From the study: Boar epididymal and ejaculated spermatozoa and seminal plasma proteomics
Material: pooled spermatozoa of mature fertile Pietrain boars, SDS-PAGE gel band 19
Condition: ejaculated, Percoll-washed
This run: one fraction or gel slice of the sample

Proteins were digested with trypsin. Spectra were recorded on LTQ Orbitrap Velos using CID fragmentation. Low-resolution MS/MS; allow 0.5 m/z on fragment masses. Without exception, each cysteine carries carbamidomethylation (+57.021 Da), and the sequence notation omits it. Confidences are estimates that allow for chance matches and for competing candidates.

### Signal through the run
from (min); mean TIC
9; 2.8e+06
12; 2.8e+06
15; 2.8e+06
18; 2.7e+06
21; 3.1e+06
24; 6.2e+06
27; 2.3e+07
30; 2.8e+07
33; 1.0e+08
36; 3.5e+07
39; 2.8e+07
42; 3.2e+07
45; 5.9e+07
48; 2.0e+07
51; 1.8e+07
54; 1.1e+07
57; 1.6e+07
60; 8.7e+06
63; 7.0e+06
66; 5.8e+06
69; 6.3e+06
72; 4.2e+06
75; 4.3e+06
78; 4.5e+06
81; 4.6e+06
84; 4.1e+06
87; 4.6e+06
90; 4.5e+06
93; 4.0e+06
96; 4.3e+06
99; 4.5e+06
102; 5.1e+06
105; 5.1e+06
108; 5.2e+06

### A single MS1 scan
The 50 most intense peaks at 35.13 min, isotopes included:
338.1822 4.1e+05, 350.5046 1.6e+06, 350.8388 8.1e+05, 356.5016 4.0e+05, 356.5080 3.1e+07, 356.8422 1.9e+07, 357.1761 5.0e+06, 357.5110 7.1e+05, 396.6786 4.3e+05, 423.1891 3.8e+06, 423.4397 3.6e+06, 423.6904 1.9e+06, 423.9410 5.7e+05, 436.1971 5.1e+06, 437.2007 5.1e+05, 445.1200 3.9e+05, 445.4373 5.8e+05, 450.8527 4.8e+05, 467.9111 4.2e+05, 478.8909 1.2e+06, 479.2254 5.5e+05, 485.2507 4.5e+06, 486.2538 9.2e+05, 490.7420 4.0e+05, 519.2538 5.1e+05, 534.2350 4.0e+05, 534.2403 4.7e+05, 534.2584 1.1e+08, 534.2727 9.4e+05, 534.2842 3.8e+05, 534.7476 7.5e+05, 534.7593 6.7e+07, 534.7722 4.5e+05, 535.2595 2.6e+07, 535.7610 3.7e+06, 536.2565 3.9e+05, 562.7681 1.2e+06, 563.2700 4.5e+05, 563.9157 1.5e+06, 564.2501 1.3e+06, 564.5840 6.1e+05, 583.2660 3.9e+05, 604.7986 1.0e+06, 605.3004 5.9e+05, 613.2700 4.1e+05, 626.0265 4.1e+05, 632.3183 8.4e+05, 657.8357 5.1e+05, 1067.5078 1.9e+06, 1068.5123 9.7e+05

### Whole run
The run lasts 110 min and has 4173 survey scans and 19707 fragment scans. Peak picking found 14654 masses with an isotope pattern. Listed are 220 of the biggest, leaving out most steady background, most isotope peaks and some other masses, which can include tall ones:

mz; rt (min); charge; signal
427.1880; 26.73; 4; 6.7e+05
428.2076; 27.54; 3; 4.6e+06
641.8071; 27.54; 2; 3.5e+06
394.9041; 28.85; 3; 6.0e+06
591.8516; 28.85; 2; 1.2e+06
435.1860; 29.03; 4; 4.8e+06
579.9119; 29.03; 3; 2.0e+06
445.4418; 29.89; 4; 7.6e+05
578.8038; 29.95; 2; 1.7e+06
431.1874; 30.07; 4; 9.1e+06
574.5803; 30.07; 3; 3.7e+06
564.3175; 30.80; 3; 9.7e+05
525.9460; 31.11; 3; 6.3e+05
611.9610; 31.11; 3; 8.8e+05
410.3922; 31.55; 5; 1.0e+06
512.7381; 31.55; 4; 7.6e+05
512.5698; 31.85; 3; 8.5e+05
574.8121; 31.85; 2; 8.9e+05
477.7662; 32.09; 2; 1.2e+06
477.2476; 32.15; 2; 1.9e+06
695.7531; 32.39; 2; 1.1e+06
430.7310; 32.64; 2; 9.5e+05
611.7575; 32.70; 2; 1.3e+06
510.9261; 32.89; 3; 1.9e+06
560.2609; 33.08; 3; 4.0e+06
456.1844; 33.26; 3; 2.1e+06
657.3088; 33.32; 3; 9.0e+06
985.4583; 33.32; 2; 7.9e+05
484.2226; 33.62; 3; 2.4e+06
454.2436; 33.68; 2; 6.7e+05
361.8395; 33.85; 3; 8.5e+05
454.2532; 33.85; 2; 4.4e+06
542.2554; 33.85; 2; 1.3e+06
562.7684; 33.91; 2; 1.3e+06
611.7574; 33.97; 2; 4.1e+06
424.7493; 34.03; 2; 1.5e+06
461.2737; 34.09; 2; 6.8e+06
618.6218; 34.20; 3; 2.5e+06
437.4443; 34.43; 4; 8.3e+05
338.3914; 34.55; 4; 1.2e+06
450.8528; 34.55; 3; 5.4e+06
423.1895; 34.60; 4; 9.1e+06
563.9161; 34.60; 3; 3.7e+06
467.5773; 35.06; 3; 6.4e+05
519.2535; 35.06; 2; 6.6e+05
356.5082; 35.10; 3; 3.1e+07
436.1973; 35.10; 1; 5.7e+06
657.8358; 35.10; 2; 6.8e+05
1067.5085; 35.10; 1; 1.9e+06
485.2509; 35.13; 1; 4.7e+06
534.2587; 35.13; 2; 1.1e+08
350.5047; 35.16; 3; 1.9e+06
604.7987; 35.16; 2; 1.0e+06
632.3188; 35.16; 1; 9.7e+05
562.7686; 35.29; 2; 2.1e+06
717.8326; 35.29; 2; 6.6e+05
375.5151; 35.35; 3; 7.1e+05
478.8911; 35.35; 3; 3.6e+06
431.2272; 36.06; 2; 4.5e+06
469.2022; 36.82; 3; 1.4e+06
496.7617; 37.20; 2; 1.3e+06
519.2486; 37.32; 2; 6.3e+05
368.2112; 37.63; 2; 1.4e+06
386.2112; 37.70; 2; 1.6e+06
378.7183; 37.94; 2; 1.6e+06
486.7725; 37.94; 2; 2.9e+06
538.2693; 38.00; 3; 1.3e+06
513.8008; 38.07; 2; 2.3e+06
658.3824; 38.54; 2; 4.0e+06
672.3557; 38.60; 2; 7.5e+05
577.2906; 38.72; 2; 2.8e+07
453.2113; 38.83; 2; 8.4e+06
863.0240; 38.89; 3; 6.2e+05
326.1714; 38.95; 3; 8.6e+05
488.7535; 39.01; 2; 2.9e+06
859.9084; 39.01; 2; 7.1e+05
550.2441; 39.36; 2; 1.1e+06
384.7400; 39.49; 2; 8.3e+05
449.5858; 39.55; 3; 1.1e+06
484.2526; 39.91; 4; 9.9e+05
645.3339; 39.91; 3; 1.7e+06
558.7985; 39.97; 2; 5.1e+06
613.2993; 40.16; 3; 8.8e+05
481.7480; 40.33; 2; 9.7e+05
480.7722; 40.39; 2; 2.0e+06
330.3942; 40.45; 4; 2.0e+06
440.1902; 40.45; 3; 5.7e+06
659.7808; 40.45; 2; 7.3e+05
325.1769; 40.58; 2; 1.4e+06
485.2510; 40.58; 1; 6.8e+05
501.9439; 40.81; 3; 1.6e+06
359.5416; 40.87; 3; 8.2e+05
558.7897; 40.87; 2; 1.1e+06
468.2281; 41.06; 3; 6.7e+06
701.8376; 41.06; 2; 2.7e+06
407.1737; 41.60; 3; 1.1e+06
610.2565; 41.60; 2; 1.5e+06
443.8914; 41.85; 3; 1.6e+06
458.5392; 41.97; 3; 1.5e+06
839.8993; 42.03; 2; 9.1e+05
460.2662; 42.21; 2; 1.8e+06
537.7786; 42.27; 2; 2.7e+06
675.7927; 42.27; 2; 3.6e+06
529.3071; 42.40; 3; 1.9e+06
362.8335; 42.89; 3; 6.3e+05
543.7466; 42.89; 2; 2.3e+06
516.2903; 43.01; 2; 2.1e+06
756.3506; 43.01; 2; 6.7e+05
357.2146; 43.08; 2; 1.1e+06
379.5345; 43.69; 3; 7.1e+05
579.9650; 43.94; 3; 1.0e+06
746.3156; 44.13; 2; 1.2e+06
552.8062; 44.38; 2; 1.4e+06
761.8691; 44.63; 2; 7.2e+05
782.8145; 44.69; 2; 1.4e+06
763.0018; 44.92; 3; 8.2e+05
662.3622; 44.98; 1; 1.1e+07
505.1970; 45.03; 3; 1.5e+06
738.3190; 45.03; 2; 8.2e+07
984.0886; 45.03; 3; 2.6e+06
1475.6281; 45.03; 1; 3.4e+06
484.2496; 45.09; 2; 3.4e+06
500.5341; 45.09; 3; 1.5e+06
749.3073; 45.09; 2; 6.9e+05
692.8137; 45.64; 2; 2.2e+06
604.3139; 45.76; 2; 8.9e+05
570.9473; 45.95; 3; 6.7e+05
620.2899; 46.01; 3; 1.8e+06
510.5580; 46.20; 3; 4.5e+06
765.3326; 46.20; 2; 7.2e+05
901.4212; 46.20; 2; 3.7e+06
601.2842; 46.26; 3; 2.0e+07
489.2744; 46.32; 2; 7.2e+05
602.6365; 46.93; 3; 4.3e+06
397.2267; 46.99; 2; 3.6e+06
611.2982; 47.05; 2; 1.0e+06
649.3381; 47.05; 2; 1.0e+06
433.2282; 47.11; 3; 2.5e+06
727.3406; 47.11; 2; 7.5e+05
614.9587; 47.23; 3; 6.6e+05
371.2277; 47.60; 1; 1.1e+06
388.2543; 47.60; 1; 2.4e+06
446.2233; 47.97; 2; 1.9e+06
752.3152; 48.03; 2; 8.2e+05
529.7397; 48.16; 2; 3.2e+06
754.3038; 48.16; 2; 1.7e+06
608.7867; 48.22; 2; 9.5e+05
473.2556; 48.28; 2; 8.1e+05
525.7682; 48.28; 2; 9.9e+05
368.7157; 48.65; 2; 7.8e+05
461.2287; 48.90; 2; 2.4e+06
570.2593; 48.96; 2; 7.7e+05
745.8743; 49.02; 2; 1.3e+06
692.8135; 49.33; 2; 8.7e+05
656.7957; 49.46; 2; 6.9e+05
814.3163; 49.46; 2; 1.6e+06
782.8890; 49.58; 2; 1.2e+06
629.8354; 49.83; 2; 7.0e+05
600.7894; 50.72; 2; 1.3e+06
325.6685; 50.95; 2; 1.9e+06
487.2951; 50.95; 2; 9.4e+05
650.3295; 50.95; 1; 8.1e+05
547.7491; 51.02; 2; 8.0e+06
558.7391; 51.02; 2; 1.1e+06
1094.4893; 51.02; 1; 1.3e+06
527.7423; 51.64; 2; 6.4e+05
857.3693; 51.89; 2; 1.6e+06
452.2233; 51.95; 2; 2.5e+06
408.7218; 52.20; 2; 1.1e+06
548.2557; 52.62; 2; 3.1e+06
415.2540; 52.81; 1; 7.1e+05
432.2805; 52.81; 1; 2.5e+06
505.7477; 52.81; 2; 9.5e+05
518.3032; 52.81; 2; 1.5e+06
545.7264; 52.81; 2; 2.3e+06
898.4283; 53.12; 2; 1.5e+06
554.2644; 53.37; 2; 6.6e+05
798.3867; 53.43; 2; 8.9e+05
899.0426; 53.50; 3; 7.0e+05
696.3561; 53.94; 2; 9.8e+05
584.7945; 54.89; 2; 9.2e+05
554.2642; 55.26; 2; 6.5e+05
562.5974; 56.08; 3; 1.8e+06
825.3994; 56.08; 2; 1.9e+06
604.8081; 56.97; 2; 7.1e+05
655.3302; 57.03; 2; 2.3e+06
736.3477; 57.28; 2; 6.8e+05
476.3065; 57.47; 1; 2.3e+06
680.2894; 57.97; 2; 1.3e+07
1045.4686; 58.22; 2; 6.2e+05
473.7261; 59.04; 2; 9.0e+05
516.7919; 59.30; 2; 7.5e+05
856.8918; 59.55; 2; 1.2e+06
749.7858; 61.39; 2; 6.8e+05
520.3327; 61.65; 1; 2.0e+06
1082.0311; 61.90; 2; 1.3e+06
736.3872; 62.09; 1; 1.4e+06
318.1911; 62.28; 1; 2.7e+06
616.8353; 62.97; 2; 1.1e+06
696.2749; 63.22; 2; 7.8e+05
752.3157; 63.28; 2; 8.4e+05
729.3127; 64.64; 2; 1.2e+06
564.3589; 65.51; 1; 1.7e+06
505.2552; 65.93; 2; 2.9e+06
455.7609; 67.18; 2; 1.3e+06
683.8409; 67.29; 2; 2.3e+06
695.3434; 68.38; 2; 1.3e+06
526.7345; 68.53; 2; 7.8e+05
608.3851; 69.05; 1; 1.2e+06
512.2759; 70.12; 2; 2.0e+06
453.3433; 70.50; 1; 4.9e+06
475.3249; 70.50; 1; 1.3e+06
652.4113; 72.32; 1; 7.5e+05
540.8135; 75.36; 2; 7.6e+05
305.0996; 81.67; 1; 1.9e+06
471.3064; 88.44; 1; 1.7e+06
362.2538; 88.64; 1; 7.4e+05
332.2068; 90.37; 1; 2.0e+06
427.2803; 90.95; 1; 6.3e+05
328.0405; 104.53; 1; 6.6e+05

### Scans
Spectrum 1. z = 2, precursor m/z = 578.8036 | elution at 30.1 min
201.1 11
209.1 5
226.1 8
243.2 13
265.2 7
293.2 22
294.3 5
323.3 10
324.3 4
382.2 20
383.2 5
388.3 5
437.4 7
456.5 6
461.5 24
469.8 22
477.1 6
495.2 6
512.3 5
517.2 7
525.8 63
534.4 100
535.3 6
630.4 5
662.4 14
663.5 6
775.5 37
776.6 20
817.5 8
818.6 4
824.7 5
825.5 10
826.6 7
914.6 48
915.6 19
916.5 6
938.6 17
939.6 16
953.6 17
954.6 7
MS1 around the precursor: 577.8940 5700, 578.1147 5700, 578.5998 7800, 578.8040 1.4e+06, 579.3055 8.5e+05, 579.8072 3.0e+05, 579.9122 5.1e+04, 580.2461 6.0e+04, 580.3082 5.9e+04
Assignments: 201.1 is y2-H2O, 226.1 is b2-NH3, 243.2 is b2, 323.3 is b3-NH3, 382.2 is y3, 383.2 is y3 iso1, 388.3 is b7^2, 437.4 is b4, 469.8 is b8^2, 495.2 is y4, 534.4 is b5, 535.3 is b5 iso1, 662.4 is b6, 663.5 is b6 iso1, 775.5 is b7, 776.6 is b7 iso1, 817.5 is y7, 818.6 is y7 iso1, 914.6 is y8, 915.6 is y8 iso1, 938.6 is b8
Candidate peptides:
#1 KNPPPQIYEA (confidence 99%)

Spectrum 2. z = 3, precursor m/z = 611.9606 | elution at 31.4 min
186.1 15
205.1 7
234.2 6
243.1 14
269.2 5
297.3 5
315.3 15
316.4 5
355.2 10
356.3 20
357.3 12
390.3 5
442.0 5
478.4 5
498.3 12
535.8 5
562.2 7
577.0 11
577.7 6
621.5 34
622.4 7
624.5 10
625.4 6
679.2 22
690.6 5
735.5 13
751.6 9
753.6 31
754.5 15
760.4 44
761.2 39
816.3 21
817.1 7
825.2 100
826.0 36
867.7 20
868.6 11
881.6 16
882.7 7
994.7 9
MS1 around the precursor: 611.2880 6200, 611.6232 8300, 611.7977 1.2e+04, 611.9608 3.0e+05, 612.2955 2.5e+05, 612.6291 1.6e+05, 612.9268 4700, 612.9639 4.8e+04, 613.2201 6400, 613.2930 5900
Assignments: 186.1 is b2, 234.2 is y2, 315.3 is b3, 478.4 is b4, 621.5 is y11^2, 624.5 is y6, 679.2 is y12^2, 735.5 is y7-H2O, 751.6 is y13-H2O^2, 753.6 is y7, 754.5 is y7 iso1, 760.4 is y13^2, 825.2 is y14^2, 881.6 is y8, 882.7 is y8 iso1, 994.7 is y9
Candidate peptides:
#1 GKEYDSCIKEGSVFSK (confidence 99%)

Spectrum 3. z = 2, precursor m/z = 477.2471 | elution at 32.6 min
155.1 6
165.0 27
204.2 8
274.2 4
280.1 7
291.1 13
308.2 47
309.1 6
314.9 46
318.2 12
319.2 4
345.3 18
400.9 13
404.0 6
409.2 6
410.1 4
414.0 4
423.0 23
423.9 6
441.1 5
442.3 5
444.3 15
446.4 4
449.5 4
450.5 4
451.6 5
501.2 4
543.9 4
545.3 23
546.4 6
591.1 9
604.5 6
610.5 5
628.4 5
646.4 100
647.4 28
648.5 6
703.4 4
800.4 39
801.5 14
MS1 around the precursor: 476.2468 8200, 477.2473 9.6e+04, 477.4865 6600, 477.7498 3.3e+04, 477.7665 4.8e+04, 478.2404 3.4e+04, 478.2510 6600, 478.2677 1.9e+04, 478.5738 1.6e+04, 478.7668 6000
Assignments: 274.2 is y2, 280.1 is a2, 291.1 is b2-NH3, 308.2 is b2, 314.9 is y6-H2O^2, 345.3 is y3, 409.2 is b3, 444.3 is y4, 545.3 is y5, 546.4 is y5 iso1, 628.4 is y6-H2O, 646.4 is y6, 647.4 is y6 iso1
Candidate peptides:
#1 FCTTVAVR (confidence 99%)

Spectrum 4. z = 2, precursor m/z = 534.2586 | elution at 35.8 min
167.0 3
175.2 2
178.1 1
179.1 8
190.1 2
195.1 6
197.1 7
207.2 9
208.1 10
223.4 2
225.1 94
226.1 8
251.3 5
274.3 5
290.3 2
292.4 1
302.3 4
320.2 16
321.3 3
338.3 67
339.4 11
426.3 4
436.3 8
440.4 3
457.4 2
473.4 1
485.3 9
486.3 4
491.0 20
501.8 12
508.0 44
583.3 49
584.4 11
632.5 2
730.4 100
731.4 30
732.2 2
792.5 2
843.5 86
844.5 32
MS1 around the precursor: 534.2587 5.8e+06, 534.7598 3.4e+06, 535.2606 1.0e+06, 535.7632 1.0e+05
Assignments: 175.2 is y1, 197.1 is a2, 207.2 is b2-H2O, 225.1 is b2, 320.2 is b3-H2O, 338.3 is b3, 436.3 is y3, 485.3 is b4, 491.0 is y7^2, 583.3 is y4, 584.4 is y4 iso1, 632.5 is b5, 730.4 is y5, 731.4 is y5 iso1, 792.5 is b6, 843.5 is y6, 844.5 is y6 iso1
Candidate peptides:
#1 SHLFFCTR (confidence 99%)

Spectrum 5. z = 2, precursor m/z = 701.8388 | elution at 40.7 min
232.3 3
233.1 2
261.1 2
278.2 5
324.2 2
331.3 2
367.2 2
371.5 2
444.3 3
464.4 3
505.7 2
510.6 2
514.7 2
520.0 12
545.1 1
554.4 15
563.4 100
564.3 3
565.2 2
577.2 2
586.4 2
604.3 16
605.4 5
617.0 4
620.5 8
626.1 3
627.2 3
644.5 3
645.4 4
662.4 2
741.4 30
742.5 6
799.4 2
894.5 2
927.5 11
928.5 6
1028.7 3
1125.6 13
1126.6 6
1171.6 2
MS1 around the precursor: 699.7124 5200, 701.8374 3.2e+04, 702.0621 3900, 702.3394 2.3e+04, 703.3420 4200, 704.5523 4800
Assignments: 232.3 is y2, 261.1 is b2-NH3, 278.2 is b2, 331.3 is y3, 444.3 is y4, 464.4 is y7^2, 554.4 is y9-H2O^2, 563.4 is y9^2, 604.3 is y5, 605.4 is y5 iso1, 620.5 is y10^2, 644.5 is b5-H2O, 645.4 is b5-NH3, 662.4 is b5, 741.4 is y6, 742.5 is y6 iso1, 799.4 is b6, 927.5 is y7, 928.5 is y7 iso1, 1028.7 is y8, 1125.6 is y9, 1126.6 is y9 iso1, 1171.6 is b9
Candidate peptides:
#1 YNPTWHCIVGR (confidence 99%)

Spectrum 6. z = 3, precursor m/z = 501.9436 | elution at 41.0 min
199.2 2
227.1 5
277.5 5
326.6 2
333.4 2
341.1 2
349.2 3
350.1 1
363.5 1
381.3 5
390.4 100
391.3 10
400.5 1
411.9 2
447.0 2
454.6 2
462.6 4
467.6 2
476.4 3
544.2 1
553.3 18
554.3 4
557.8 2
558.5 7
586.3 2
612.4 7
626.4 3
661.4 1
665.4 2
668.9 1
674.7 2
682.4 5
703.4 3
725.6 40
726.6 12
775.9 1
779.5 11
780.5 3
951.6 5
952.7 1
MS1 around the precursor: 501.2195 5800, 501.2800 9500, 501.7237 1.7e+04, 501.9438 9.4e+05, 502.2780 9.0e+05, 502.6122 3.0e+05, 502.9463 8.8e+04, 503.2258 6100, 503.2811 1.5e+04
Assignments: 277.5 is y5^2, 333.4 is y3, 381.3 is y7-H2O^2, 390.4 is y4, 391.3 is y4 iso1, 447.0 is y8^2, 476.4 is b9^2, 553.3 is y5, 554.3 is y5 iso1, 557.8 is b10^2, 612.4 is b6, 674.7 is y12^2, 682.4 is y6, 725.6 is b7, 726.6 is b7 iso1, 779.5 is y7, 780.5 is y7 iso1, 951.6 is b9, 952.7 is b9 iso1
Candidate peptides:
#1 VGDKVLLPEYGGTR (confidence 99%)

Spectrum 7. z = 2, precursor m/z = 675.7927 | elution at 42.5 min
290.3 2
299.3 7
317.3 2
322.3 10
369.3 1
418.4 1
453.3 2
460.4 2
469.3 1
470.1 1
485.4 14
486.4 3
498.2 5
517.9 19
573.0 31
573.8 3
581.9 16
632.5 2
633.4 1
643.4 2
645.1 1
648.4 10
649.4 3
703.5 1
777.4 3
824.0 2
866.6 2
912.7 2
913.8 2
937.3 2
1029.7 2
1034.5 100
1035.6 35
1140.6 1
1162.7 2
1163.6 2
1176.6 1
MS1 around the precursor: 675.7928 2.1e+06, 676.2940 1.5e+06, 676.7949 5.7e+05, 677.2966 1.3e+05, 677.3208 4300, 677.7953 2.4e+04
Assignments: 299.3 is b3-H2O, 317.3 is b3, 322.3 is y2, 485.4 is y3, 486.4 is y3 iso1, 517.9 is y7^2, 573.0 is y8-H2O^2, 581.9 is y8^2, 632.5 is y9^2, 648.4 is y4, 649.4 is y4 iso1, 777.4 is y5, 866.6 is b7, 1034.5 is y7, 1035.6 is y7 iso1
Candidate peptides:
#1 STQPCEYYFR (confidence 99%)

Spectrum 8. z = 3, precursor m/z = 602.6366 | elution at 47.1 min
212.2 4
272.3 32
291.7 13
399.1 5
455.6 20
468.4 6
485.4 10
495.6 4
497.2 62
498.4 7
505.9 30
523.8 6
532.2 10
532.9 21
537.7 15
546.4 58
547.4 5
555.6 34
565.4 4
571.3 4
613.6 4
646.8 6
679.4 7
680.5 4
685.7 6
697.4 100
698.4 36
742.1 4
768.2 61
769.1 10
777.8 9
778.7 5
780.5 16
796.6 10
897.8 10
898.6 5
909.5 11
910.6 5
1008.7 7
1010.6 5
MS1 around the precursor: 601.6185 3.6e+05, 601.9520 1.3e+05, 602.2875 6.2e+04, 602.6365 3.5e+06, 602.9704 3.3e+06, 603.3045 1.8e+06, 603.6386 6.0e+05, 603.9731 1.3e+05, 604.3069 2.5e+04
Assignments: 272.3 is y2, 291.7 is y5^2, 399.1 is y7^2, 455.6 is b7^2, 468.4 is y4-NH3, 485.4 is y4, 497.2 is b4, 498.4 is b4 iso1, 505.9 is b8^2, 546.4 is b9-H2O^2, 555.6 is b9^2, 565.4 is y5-NH3, 679.4 is y6-H2O, 697.4 is y6, 698.4 is y6 iso1, 768.2 is b13^2, 780.5 is b6, 796.6 is y7, 897.8 is y8, 898.6 is y8 iso1, 909.5 is b7, 910.6 is b7 iso1, 1008.7 is y9-H2O, 1010.6 is b8
Candidate peptides:
#1 RNPEPWETVDPNVPR (confidence 99%)

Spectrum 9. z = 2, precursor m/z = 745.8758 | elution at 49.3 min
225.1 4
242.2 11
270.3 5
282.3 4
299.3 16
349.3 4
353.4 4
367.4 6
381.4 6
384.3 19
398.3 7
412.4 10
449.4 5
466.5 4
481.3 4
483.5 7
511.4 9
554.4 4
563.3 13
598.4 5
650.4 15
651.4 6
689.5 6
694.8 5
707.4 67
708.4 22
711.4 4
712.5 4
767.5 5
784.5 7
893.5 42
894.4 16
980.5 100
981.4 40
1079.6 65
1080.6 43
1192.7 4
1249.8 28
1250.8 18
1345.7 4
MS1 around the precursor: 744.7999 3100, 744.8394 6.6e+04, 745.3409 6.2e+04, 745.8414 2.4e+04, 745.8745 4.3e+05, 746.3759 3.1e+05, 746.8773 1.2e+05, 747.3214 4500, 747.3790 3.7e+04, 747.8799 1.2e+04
Assignments: 225.1 is b2-NH3, 242.2 is b2, 282.3 is b3-NH3, 299.3 is b3, 384.3 is a4, 412.4 is b4, 483.5 is a5, 511.4 is b5, 563.3 is y5, 598.4 is b6, 650.4 is y6, 651.4 is y6 iso1, 707.4 is y7, 708.4 is y7 iso1, 767.5 is b7-NH3, 784.5 is b7, 893.5 is y8, 894.4 is y8 iso1, 980.5 is y9, 981.4 is y9 iso1, 1079.6 is y10, 1080.6 is y10 iso1, 1192.7 is y11, 1249.8 is y12, 1250.8 is y12 iso1
Candidate peptides:
#1 LQGIVSWGSGCAQK (confidence 99%)

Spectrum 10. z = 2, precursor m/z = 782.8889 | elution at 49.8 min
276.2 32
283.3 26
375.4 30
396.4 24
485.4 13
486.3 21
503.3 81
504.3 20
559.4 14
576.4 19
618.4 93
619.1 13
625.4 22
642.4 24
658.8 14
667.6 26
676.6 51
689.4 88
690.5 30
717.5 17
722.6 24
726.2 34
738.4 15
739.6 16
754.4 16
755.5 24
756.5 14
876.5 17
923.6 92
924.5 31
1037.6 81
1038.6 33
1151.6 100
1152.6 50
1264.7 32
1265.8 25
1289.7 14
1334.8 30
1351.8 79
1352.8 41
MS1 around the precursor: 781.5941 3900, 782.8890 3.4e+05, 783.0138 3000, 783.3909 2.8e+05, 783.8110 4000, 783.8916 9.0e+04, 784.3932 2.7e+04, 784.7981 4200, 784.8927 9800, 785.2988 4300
Assignments: 276.2 is y2, 283.3 is b3-H2O, 375.4 is y3, 396.4 is b4-H2O, 485.4 is y4-H2O, 486.3 is y4-NH3, 503.3 is y4, 504.3 is y4 iso1, 576.4 is y10^2, 618.4 is y5, 625.4 is b6-NH3, 642.4 is b6, 667.6 is y12-H2O^2, 676.6 is y12^2, 689.4 is y6, 690.5 is y6 iso1, 726.2 is y13^2, 876.5 is b8, 923.6 is y8, 924.5 is y8 iso1, 1037.6 is y9, 1038.6 is y9 iso1, 1151.6 is y10, 1152.6 is y10 iso1, 1264.7 is y11, 1265.8 is y11 iso1, 1289.7 is b12, 1351.8 is y12, 1352.8 is y12 iso1
Candidate peptides:
#1 NVSLNNFSADQVTR (confidence 99%)

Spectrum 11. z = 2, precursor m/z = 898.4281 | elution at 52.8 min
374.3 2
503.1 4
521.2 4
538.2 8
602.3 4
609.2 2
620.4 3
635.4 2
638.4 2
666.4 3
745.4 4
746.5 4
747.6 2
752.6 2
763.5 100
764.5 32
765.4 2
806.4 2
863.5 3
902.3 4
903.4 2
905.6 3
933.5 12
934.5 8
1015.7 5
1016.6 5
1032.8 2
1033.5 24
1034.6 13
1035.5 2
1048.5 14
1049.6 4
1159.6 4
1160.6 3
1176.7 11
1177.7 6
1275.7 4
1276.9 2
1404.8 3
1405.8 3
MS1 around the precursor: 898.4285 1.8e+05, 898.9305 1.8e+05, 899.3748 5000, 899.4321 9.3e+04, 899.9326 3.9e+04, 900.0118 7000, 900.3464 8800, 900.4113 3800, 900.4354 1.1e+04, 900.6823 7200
Assignments: 374.3 is b3-H2O, 521.2 is b4, 538.2 is y5, 602.3 is b5-H2O, 609.2 is y6, 620.4 is b5, 666.4 is y7, 745.4 is y8-H2O, 752.6 is y15^2, 763.5 is y8, 764.5 is y8 iso1, 863.5 is b7, 933.5 is y10, 934.5 is y10 iso1, 1016.6 is b9-NH3, 1033.5 is b9, 1034.6 is b9 iso1, 1048.5 is y11, 1049.6 is y11 iso1, 1176.7 is y12, 1177.7 is y12 iso1, 1275.7 is y13, 1276.9 is y13 iso1, 1404.8 is y14, 1405.8 is y14 iso1
Candidate peptides:
#1 EYVEVQDGLPGAGNYGK (confidence 99%)

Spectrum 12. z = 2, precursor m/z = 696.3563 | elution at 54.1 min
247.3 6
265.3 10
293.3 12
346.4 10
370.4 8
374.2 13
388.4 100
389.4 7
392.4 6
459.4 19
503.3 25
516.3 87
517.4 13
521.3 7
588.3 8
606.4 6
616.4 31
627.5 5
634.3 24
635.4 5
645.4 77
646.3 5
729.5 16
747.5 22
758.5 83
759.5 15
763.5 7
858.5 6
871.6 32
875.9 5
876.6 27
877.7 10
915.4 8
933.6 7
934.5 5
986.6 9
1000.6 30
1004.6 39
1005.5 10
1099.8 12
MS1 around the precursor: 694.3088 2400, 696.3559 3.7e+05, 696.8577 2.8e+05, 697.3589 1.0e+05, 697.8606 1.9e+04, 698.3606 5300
Assignments: 265.3 is a2, 293.3 is b2, 370.4 is y4-H2O, 374.2 is b3-H2O, 388.4 is y4, 389.4 is y4 iso1, 392.4 is b3, 459.4 is y5, 503.3 is b4-H2O, 516.3 is y6, 517.4 is y6 iso1, 521.3 is b4, 606.4 is a5, 616.4 is b5-H2O, 627.5 is y7-H2O, 634.3 is b5, 635.4 is b5 iso1, 645.4 is y7, 646.3 is y7 iso1, 729.5 is b6-H2O, 747.5 is b6, 758.5 is y8, 759.5 is y8 iso1, 858.5 is b7-H2O, 871.6 is y9, 876.6 is b7, 877.7 is b7 iso1, 933.6 is b8, 934.5 is b8 iso1, 986.6 is b9-H2O, 1000.6 is y10, 1004.6 is b9, 1005.5 is b9 iso1, 1099.8 is y11
Candidate peptides:
#1 EYVEILEGAPGSK (confidence 99%)

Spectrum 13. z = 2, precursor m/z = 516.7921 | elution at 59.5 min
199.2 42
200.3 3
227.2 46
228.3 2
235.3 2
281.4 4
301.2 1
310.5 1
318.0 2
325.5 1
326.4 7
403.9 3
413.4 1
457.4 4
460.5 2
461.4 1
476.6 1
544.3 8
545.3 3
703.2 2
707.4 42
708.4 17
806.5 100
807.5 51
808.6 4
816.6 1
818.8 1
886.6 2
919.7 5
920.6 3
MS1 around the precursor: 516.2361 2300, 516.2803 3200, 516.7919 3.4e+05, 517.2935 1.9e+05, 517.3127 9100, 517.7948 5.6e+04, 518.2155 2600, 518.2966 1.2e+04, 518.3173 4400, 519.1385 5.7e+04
Assignments: 199.2 is a2, 227.2 is b2, 326.4 is b3, 403.9 is y6^2, 457.4 is y3, 544.3 is y4, 545.3 is y4 iso1, 707.4 is y5, 708.4 is y5 iso1, 806.5 is y6, 807.5 is y6 iso1, 886.6 is b7, 919.7 is y7, 920.6 is y7 iso1
Candidate peptides:
#1 LLVYSFYK (confidence 99%)

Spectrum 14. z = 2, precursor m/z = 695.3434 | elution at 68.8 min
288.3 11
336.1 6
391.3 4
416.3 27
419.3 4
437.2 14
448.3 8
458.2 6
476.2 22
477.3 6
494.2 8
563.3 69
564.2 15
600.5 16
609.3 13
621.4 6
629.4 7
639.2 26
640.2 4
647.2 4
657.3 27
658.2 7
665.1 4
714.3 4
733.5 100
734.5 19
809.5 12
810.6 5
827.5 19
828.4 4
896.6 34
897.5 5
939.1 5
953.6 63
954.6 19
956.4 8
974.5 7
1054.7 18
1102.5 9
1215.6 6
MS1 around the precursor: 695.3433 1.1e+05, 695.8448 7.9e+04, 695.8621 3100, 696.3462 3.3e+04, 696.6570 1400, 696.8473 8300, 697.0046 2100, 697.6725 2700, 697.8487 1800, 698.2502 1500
Assignments: 288.3 is y2, 336.1 is b3, 416.3 is y3, 419.3 is b4-H2O, 437.2 is b4, 476.2 is b5-H2O, 494.2 is b5, 563.3 is y4, 564.2 is y4 iso1, 600.5 is y10-H2O^2, 609.3 is y10^2, 629.4 is a6, 657.3 is b6, 658.2 is b6 iso1, 714.3 is b7, 733.5 is y6, 734.5 is y6 iso1, 809.5 is b8-H2O, 810.6 is b8-H2O iso1, 827.5 is b8, 828.4 is b8 iso1, 896.6 is y7, 897.5 is y7 iso1, 953.6 is y8, 954.6 is y8 iso1, 956.4 is b9-H2O, 974.5 is b9, 1054.7 is y9, 1102.5 is b10, 1215.6 is b11
Candidate peptides:
#1 GDYTGYGLFQIR (confidence 99%)

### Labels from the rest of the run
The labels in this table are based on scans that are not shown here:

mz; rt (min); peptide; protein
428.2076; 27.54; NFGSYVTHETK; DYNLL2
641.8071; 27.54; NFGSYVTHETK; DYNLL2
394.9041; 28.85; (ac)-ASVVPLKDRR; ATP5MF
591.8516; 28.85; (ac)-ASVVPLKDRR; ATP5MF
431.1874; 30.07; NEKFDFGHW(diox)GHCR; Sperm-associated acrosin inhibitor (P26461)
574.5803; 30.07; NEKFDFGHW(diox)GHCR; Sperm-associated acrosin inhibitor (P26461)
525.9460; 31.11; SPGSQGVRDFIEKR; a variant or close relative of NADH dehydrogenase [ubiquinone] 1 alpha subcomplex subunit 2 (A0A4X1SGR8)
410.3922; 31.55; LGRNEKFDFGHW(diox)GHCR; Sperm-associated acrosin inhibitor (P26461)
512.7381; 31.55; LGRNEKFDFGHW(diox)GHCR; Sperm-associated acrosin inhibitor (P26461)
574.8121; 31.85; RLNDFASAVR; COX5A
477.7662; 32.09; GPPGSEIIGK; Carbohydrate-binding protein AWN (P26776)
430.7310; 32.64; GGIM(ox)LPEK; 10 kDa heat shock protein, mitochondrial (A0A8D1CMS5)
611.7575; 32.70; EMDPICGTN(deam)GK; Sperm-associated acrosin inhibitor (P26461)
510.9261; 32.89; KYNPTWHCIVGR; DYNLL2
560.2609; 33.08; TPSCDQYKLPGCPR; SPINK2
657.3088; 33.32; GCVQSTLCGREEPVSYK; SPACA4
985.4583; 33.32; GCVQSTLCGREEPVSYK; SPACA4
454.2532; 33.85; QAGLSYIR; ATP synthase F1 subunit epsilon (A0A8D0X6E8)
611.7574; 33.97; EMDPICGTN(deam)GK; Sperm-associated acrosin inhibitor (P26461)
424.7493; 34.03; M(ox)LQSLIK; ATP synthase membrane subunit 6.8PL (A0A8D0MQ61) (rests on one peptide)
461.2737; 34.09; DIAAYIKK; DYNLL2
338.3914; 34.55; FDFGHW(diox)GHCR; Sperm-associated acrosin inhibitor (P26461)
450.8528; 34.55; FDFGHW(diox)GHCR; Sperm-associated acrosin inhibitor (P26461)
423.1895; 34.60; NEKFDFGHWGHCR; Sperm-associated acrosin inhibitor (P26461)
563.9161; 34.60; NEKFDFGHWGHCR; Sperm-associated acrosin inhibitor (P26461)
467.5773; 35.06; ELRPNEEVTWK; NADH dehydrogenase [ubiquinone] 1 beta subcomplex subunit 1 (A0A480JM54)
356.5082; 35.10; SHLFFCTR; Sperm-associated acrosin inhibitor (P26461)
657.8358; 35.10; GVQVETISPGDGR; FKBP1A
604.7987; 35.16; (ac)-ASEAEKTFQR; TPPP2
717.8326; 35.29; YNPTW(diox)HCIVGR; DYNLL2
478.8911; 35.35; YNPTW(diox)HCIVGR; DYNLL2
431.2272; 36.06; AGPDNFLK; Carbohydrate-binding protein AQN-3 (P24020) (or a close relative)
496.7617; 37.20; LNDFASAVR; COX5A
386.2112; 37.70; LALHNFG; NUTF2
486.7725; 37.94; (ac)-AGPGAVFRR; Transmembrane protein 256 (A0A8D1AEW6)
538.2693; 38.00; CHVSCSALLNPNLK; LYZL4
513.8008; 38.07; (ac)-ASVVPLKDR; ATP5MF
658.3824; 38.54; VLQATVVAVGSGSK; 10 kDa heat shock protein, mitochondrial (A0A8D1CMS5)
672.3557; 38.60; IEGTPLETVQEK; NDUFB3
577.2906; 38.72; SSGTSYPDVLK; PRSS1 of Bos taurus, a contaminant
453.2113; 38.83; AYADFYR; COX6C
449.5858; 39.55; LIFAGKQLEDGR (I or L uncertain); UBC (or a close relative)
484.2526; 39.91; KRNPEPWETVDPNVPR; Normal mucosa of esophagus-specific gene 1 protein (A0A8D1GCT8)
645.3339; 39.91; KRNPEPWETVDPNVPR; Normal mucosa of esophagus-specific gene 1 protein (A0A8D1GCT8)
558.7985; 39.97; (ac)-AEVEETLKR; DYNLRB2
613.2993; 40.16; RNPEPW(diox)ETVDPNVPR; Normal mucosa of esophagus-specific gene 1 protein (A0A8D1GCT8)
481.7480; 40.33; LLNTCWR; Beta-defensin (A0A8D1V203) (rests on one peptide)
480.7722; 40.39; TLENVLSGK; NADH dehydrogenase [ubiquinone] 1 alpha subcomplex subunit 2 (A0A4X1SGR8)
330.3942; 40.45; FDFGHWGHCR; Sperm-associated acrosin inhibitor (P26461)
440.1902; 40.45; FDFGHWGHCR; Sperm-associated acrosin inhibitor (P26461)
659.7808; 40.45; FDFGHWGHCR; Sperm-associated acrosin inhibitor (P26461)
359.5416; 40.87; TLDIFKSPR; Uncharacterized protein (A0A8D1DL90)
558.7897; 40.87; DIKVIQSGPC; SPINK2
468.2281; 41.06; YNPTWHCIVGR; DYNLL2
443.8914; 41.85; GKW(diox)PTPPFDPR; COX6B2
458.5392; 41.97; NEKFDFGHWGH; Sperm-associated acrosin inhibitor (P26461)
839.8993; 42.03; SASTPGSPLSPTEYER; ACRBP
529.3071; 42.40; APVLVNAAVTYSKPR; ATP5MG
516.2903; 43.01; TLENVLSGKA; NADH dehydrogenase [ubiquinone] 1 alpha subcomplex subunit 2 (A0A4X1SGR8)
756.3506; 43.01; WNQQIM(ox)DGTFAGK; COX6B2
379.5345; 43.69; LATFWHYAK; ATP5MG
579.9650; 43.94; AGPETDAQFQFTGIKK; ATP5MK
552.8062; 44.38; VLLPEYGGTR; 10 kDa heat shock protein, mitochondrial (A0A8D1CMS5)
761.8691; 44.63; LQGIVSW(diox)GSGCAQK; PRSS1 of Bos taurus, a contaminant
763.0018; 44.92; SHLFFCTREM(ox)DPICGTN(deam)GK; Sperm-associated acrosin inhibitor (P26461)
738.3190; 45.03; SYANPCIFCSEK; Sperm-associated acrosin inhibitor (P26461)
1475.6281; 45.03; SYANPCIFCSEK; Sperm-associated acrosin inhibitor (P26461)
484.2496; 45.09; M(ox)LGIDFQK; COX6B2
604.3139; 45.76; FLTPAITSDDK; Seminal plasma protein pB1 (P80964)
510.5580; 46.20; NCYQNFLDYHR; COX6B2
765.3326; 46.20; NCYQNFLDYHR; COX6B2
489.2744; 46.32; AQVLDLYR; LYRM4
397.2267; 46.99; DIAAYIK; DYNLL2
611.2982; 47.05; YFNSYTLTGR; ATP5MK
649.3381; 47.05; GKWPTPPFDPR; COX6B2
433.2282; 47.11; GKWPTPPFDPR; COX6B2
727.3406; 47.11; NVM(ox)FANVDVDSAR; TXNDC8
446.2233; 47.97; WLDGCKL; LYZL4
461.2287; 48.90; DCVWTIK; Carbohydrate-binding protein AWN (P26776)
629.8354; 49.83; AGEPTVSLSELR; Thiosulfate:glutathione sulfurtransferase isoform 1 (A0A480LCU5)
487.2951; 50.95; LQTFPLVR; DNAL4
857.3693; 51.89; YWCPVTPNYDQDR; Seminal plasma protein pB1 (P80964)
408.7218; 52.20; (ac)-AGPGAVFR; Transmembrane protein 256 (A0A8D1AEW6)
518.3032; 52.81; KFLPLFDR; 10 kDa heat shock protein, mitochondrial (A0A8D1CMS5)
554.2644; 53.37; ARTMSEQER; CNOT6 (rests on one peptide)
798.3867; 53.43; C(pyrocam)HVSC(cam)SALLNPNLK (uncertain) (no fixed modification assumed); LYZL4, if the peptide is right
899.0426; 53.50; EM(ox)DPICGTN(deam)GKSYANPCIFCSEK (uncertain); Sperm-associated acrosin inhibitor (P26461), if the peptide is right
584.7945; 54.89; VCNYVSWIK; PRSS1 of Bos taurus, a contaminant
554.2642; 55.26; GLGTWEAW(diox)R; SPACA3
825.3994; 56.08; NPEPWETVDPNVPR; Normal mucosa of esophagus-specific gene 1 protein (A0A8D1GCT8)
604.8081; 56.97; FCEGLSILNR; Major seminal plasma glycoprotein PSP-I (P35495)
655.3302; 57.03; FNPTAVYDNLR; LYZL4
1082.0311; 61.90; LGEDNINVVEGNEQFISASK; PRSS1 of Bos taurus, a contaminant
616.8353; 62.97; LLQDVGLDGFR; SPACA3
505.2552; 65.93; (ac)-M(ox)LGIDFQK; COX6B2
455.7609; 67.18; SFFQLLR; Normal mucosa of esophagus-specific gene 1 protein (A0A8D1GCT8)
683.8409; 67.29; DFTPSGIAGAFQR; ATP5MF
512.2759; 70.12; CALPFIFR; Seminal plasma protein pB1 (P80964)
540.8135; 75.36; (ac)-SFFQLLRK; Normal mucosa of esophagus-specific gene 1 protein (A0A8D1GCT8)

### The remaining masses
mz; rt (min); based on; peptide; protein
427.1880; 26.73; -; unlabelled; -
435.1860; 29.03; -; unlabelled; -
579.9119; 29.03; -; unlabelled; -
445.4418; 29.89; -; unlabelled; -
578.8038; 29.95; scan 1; KNPPPQIYEA; DEFB136
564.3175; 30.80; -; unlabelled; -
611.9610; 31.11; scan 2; GKEYDSCIKEGSVFSK; Seminal plasma protein pB1 (P80964)
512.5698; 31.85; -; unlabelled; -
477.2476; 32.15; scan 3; FCTTVAVR; LY6K
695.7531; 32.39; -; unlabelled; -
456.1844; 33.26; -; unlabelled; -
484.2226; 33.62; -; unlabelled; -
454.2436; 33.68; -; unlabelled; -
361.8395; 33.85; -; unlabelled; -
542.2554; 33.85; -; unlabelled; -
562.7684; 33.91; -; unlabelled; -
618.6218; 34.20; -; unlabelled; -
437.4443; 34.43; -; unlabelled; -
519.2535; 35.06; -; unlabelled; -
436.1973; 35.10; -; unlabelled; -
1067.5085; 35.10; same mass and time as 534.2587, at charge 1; SHLFFCTR; Sperm-associated acrosin inhibitor (P26461)
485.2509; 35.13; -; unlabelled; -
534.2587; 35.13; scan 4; SHLFFCTR; Sperm-associated acrosin inhibitor (P26461)
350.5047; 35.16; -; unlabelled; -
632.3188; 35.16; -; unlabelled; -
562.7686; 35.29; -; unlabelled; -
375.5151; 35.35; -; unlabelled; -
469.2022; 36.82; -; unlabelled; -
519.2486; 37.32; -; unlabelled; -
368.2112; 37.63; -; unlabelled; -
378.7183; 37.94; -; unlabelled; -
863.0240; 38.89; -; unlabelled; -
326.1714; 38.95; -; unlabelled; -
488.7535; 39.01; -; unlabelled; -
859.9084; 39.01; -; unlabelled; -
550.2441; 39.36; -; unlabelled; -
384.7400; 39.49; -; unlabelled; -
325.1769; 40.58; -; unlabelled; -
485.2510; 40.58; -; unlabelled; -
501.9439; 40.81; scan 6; VGDKVLLPEYGGTR; 10 kDa heat shock protein, mitochondrial (A0A8D1CMS5)
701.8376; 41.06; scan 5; YNPTWHCIVGR; DYNLL2
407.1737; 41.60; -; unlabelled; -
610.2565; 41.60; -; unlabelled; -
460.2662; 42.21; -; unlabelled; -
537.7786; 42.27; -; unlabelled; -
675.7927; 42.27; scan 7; STQPCEYYFR; COX6B2
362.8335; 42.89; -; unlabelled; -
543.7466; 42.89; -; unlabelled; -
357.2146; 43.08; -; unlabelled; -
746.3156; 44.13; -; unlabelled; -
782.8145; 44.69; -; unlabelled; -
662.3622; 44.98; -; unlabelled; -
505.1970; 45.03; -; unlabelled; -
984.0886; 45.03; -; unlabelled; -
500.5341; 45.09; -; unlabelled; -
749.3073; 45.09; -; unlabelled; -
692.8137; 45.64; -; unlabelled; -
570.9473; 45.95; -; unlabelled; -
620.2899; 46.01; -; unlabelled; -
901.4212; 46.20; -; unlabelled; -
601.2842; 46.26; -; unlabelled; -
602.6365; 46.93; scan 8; RNPEPWETVDPNVPR; Normal mucosa of esophagus-specific gene 1 protein (A0A8D1GCT8)
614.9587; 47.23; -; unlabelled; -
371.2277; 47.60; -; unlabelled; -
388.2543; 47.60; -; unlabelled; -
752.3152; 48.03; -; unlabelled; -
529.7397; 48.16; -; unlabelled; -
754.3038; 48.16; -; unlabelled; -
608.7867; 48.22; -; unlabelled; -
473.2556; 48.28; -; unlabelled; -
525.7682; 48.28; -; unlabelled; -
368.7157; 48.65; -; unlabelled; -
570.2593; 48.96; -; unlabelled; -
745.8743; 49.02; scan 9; LQGIVSWGSGCAQK; PRSS1 of Bos taurus, a contaminant
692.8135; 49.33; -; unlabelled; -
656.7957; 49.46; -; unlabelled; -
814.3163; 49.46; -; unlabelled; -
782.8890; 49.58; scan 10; NVSLNNFSADQVTR; NADH dehydrogenase [ubiquinone] 1 alpha subcomplex subunit 2 (A0A4X1SGR8)
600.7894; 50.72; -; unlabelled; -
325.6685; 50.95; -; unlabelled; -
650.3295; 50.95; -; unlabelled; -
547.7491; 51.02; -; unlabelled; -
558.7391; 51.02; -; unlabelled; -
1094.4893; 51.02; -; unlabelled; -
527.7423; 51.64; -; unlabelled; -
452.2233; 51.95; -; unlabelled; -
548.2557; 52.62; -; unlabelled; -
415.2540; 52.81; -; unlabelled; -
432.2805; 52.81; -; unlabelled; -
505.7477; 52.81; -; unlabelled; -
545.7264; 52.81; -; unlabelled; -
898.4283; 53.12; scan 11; EYVEVQDGLPGAGNYGK; Carbohydrate-binding protein AQN-1 (P26322)
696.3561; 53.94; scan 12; EYVEILEGAPGSK; Major seminal plasma glycoprotein PSP-I (P35495)
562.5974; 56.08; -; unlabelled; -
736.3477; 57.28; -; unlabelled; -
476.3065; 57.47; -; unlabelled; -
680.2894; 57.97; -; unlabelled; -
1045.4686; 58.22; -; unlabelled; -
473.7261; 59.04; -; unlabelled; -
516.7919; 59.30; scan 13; LLVYSFYK; Diazepam-binding inhibitor-like 5 (A0A4X1U377)
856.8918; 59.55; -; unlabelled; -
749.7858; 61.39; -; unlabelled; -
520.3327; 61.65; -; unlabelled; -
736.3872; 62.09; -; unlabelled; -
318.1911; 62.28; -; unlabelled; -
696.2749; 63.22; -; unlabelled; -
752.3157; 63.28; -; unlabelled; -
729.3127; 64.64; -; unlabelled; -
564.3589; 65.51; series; likely an ethoxylated polymer, in a series with steps of C2H4O; -
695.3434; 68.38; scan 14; GDYTGYGLFQIR; LYZL4
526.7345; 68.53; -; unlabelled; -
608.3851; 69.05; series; likely an ethoxylated polymer, in a series with steps of C2H4O; -
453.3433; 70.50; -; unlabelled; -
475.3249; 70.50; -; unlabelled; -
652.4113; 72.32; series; likely an ethoxylated polymer, in a series with steps of C2H4O; -
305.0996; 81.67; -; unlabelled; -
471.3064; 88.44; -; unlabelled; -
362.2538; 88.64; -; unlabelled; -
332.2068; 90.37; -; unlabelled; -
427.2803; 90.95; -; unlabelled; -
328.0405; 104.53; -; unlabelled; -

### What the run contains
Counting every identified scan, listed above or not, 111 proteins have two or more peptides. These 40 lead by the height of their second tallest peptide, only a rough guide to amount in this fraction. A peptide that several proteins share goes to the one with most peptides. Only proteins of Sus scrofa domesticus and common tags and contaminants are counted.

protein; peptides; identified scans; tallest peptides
Sperm-associated acrosin inhibitor (P26461); 29; 948; 1.1e+08 8.2e+07 9.1e+06
Dynein light chain (DYNLL2, A0A4X1SKB8); 18; 183; 6.8e+06 6.7e+06 4.6e+06
Cytochrome c oxidase subunit (COX6B2, A0A8D0ZCX2); 12; 114; 4.5e+06 3.6e+06 3.4e+06
ATP synthase F(0) complex subunit f, mitochondrial (ATP5MF, Q95339); 4; 35; 6.0e+06 2.3e+06 2.3e+06
NADH dehydrogenase [ubiquinone] 1 alpha subcomplex subunit 2 (A0A4X1SGR8); 8; 41; 2.1e+06 2.0e+06 1.2e+06
Normal mucosa of esophagus-specific gene 1 protein (A0A8D1GCT8); 11; 122; 4.3e+06 1.9e+06 1.7e+06
Lysozyme like 4 (LYZL4, A0A8D1GZ77); 7; 57; 2.3e+06 1.9e+06 1.3e+06
Seminal plasma protein pB1 (P80964); 6; 67; 2.0e+06 1.6e+06 8.9e+05
10 kDa heat shock protein, mitochondrial (A0A8D1CMS5); 12; 66; 4.0e+06 1.6e+06 1.5e+06
Serine protease 1 (PRSS1, P00760, Bos taurus), a common contaminant; 12; 80; 2.8e+07 1.3e+06 1.3e+06
Carbohydrate-binding protein AWN (P26776); 11; 53; 2.4e+06 1.2e+06 5.0e+05
Serine protease inhibitor Kazal-type 1 (SPINK2, A0A4X1TSF7); 4; 34; 4.0e+06 1.1e+06 1.3e+05
Transmembrane protein 256 (A0A8D1AEW6); 5; 10; 2.9e+06 1.1e+06 1.1e+05
ATP synthase membrane subunit k (ATP5MK, A0A4X1TN07); 4; 26; 1.0e+06 1.0e+06 3.1e+05
Cytochrome c oxidase subunit 5A, mitochondrial (COX5A, A0A4X1TPC0); 4; 27; 1.3e+06 8.9e+05 1.6e+05
Major seminal plasma glycoprotein PSP-I (P35495); 9; 58; 9.8e+05 7.1e+05 2.7e+05
Polyubiquitin-C (UBC, P0CG68) (or a close relative); 8; 42; 1.1e+06 7.1e+05 6.3e+05
ATP synthase F(0) complex subunit g, mitochondrial (ATP5MG, A0A287A725); 4; 31; 1.9e+06 7.1e+05 8.2e+04
Cytochrome c oxidase subunit 6C (COX6C, A1XQT2); 5; 29; 8.4e+06 7.0e+05 3.9e+05
Sperm acrosome membrane-associated protein 3 (SPACA3, A0A8D0NQ40); 8; 36; 1.1e+06 6.5e+05 2.3e+05
Carbohydrate-binding protein AQN-3 (P24020); 5; 42; 4.5e+06 4.8e+05 2.8e+05
Dynein light chain roadblock-type 2 (DYNLRB2, A0A8D0JX90); 6; 31; 5.1e+06 4.7e+05 2.4e+05
Sperm acrosome associated 4 (SPACA4, D5K890); 15; 73; 9.0e+06 3.9e+05 3.8e+05
Carbohydrate-binding protein AQN-1 (P26322); 6; 39; 1.5e+06 3.7e+05 2.4e+05
Macrophage migration inhibitory factor (MIF, P80928); 2; 16; 4.4e+05 3.6e+05
Defensin beta 136 (DEFB136, A0A8D0J6N0); 4; 25; 1.7e+06 3.3e+05 5.6e+04
MICOS complex subunit MIC10 (A0A8D0SUY2); 3; 7; 4.0e+05 3.2e+05 9.0e+04
LYR motif containing 4 (LYRM4, A0A4X1SKN3); 4; 14; 7.2e+05 2.8e+05 2.3e+04
Histone H4 (P62802); 5; 21; 5.9e+05 2.5e+05 1.5e+05
NADH dehydrogenase [ubiquinone] iron-sulfur protein 6, mitochondrial (NDUFS6, A0A4X1THU2); 4; 15; 6.2e+05 2.3e+05 9.1e+04
Thiosulfate:glutathione sulfurtransferase isoform 1 (A0A480LCU5); 3; 14; 7.0e+05 2.3e+05 1.2e+05
Complex III subunit 9 (UQCR10, A0A8D1J3N6); 3; 14; 2.9e+05 2.3e+05 0
ATP synthase F1 subunit epsilon (A0A8D0X6E8); 3; 9; 4.4e+06 2.3e+05 8.9e+04
Acrosin-binding protein (ACRBP, Q29016); 10; 33; 9.1e+05 2.2e+05 1.6e+05
Diazepam-binding inhibitor-like 5 (A0A4X1U377); 8; 24; 7.5e+05 2.2e+05 1.8e+05
Lymphocyte antigen 6 family member K (LY6K, A0A4X1UTL0); 3; 15; 1.9e+06 2.2e+05 3.1e+04
MICOS complex subunit MIC13 (MICOS13, A1XQR7); 5; 20; 4.7e+05 2.1e+05 2.0e+05
WAP domain-containing protein (WFDC10AL, A0A8D0J2P9); 4; 13; 5.7e+05 2.0e+05 1.9e+05
Cytochrome c oxidase subunit 7A2, mitochondrial (COX7A2, A0A8D0J6Y5); 2; 6; 5.8e+05 2.0e+05
Cytochrome b-c1 complex subunit 8 (UQCRQ, A0A8D0SHY6); 3; 11; 5.9e+05 1.8e+05 6.1e+04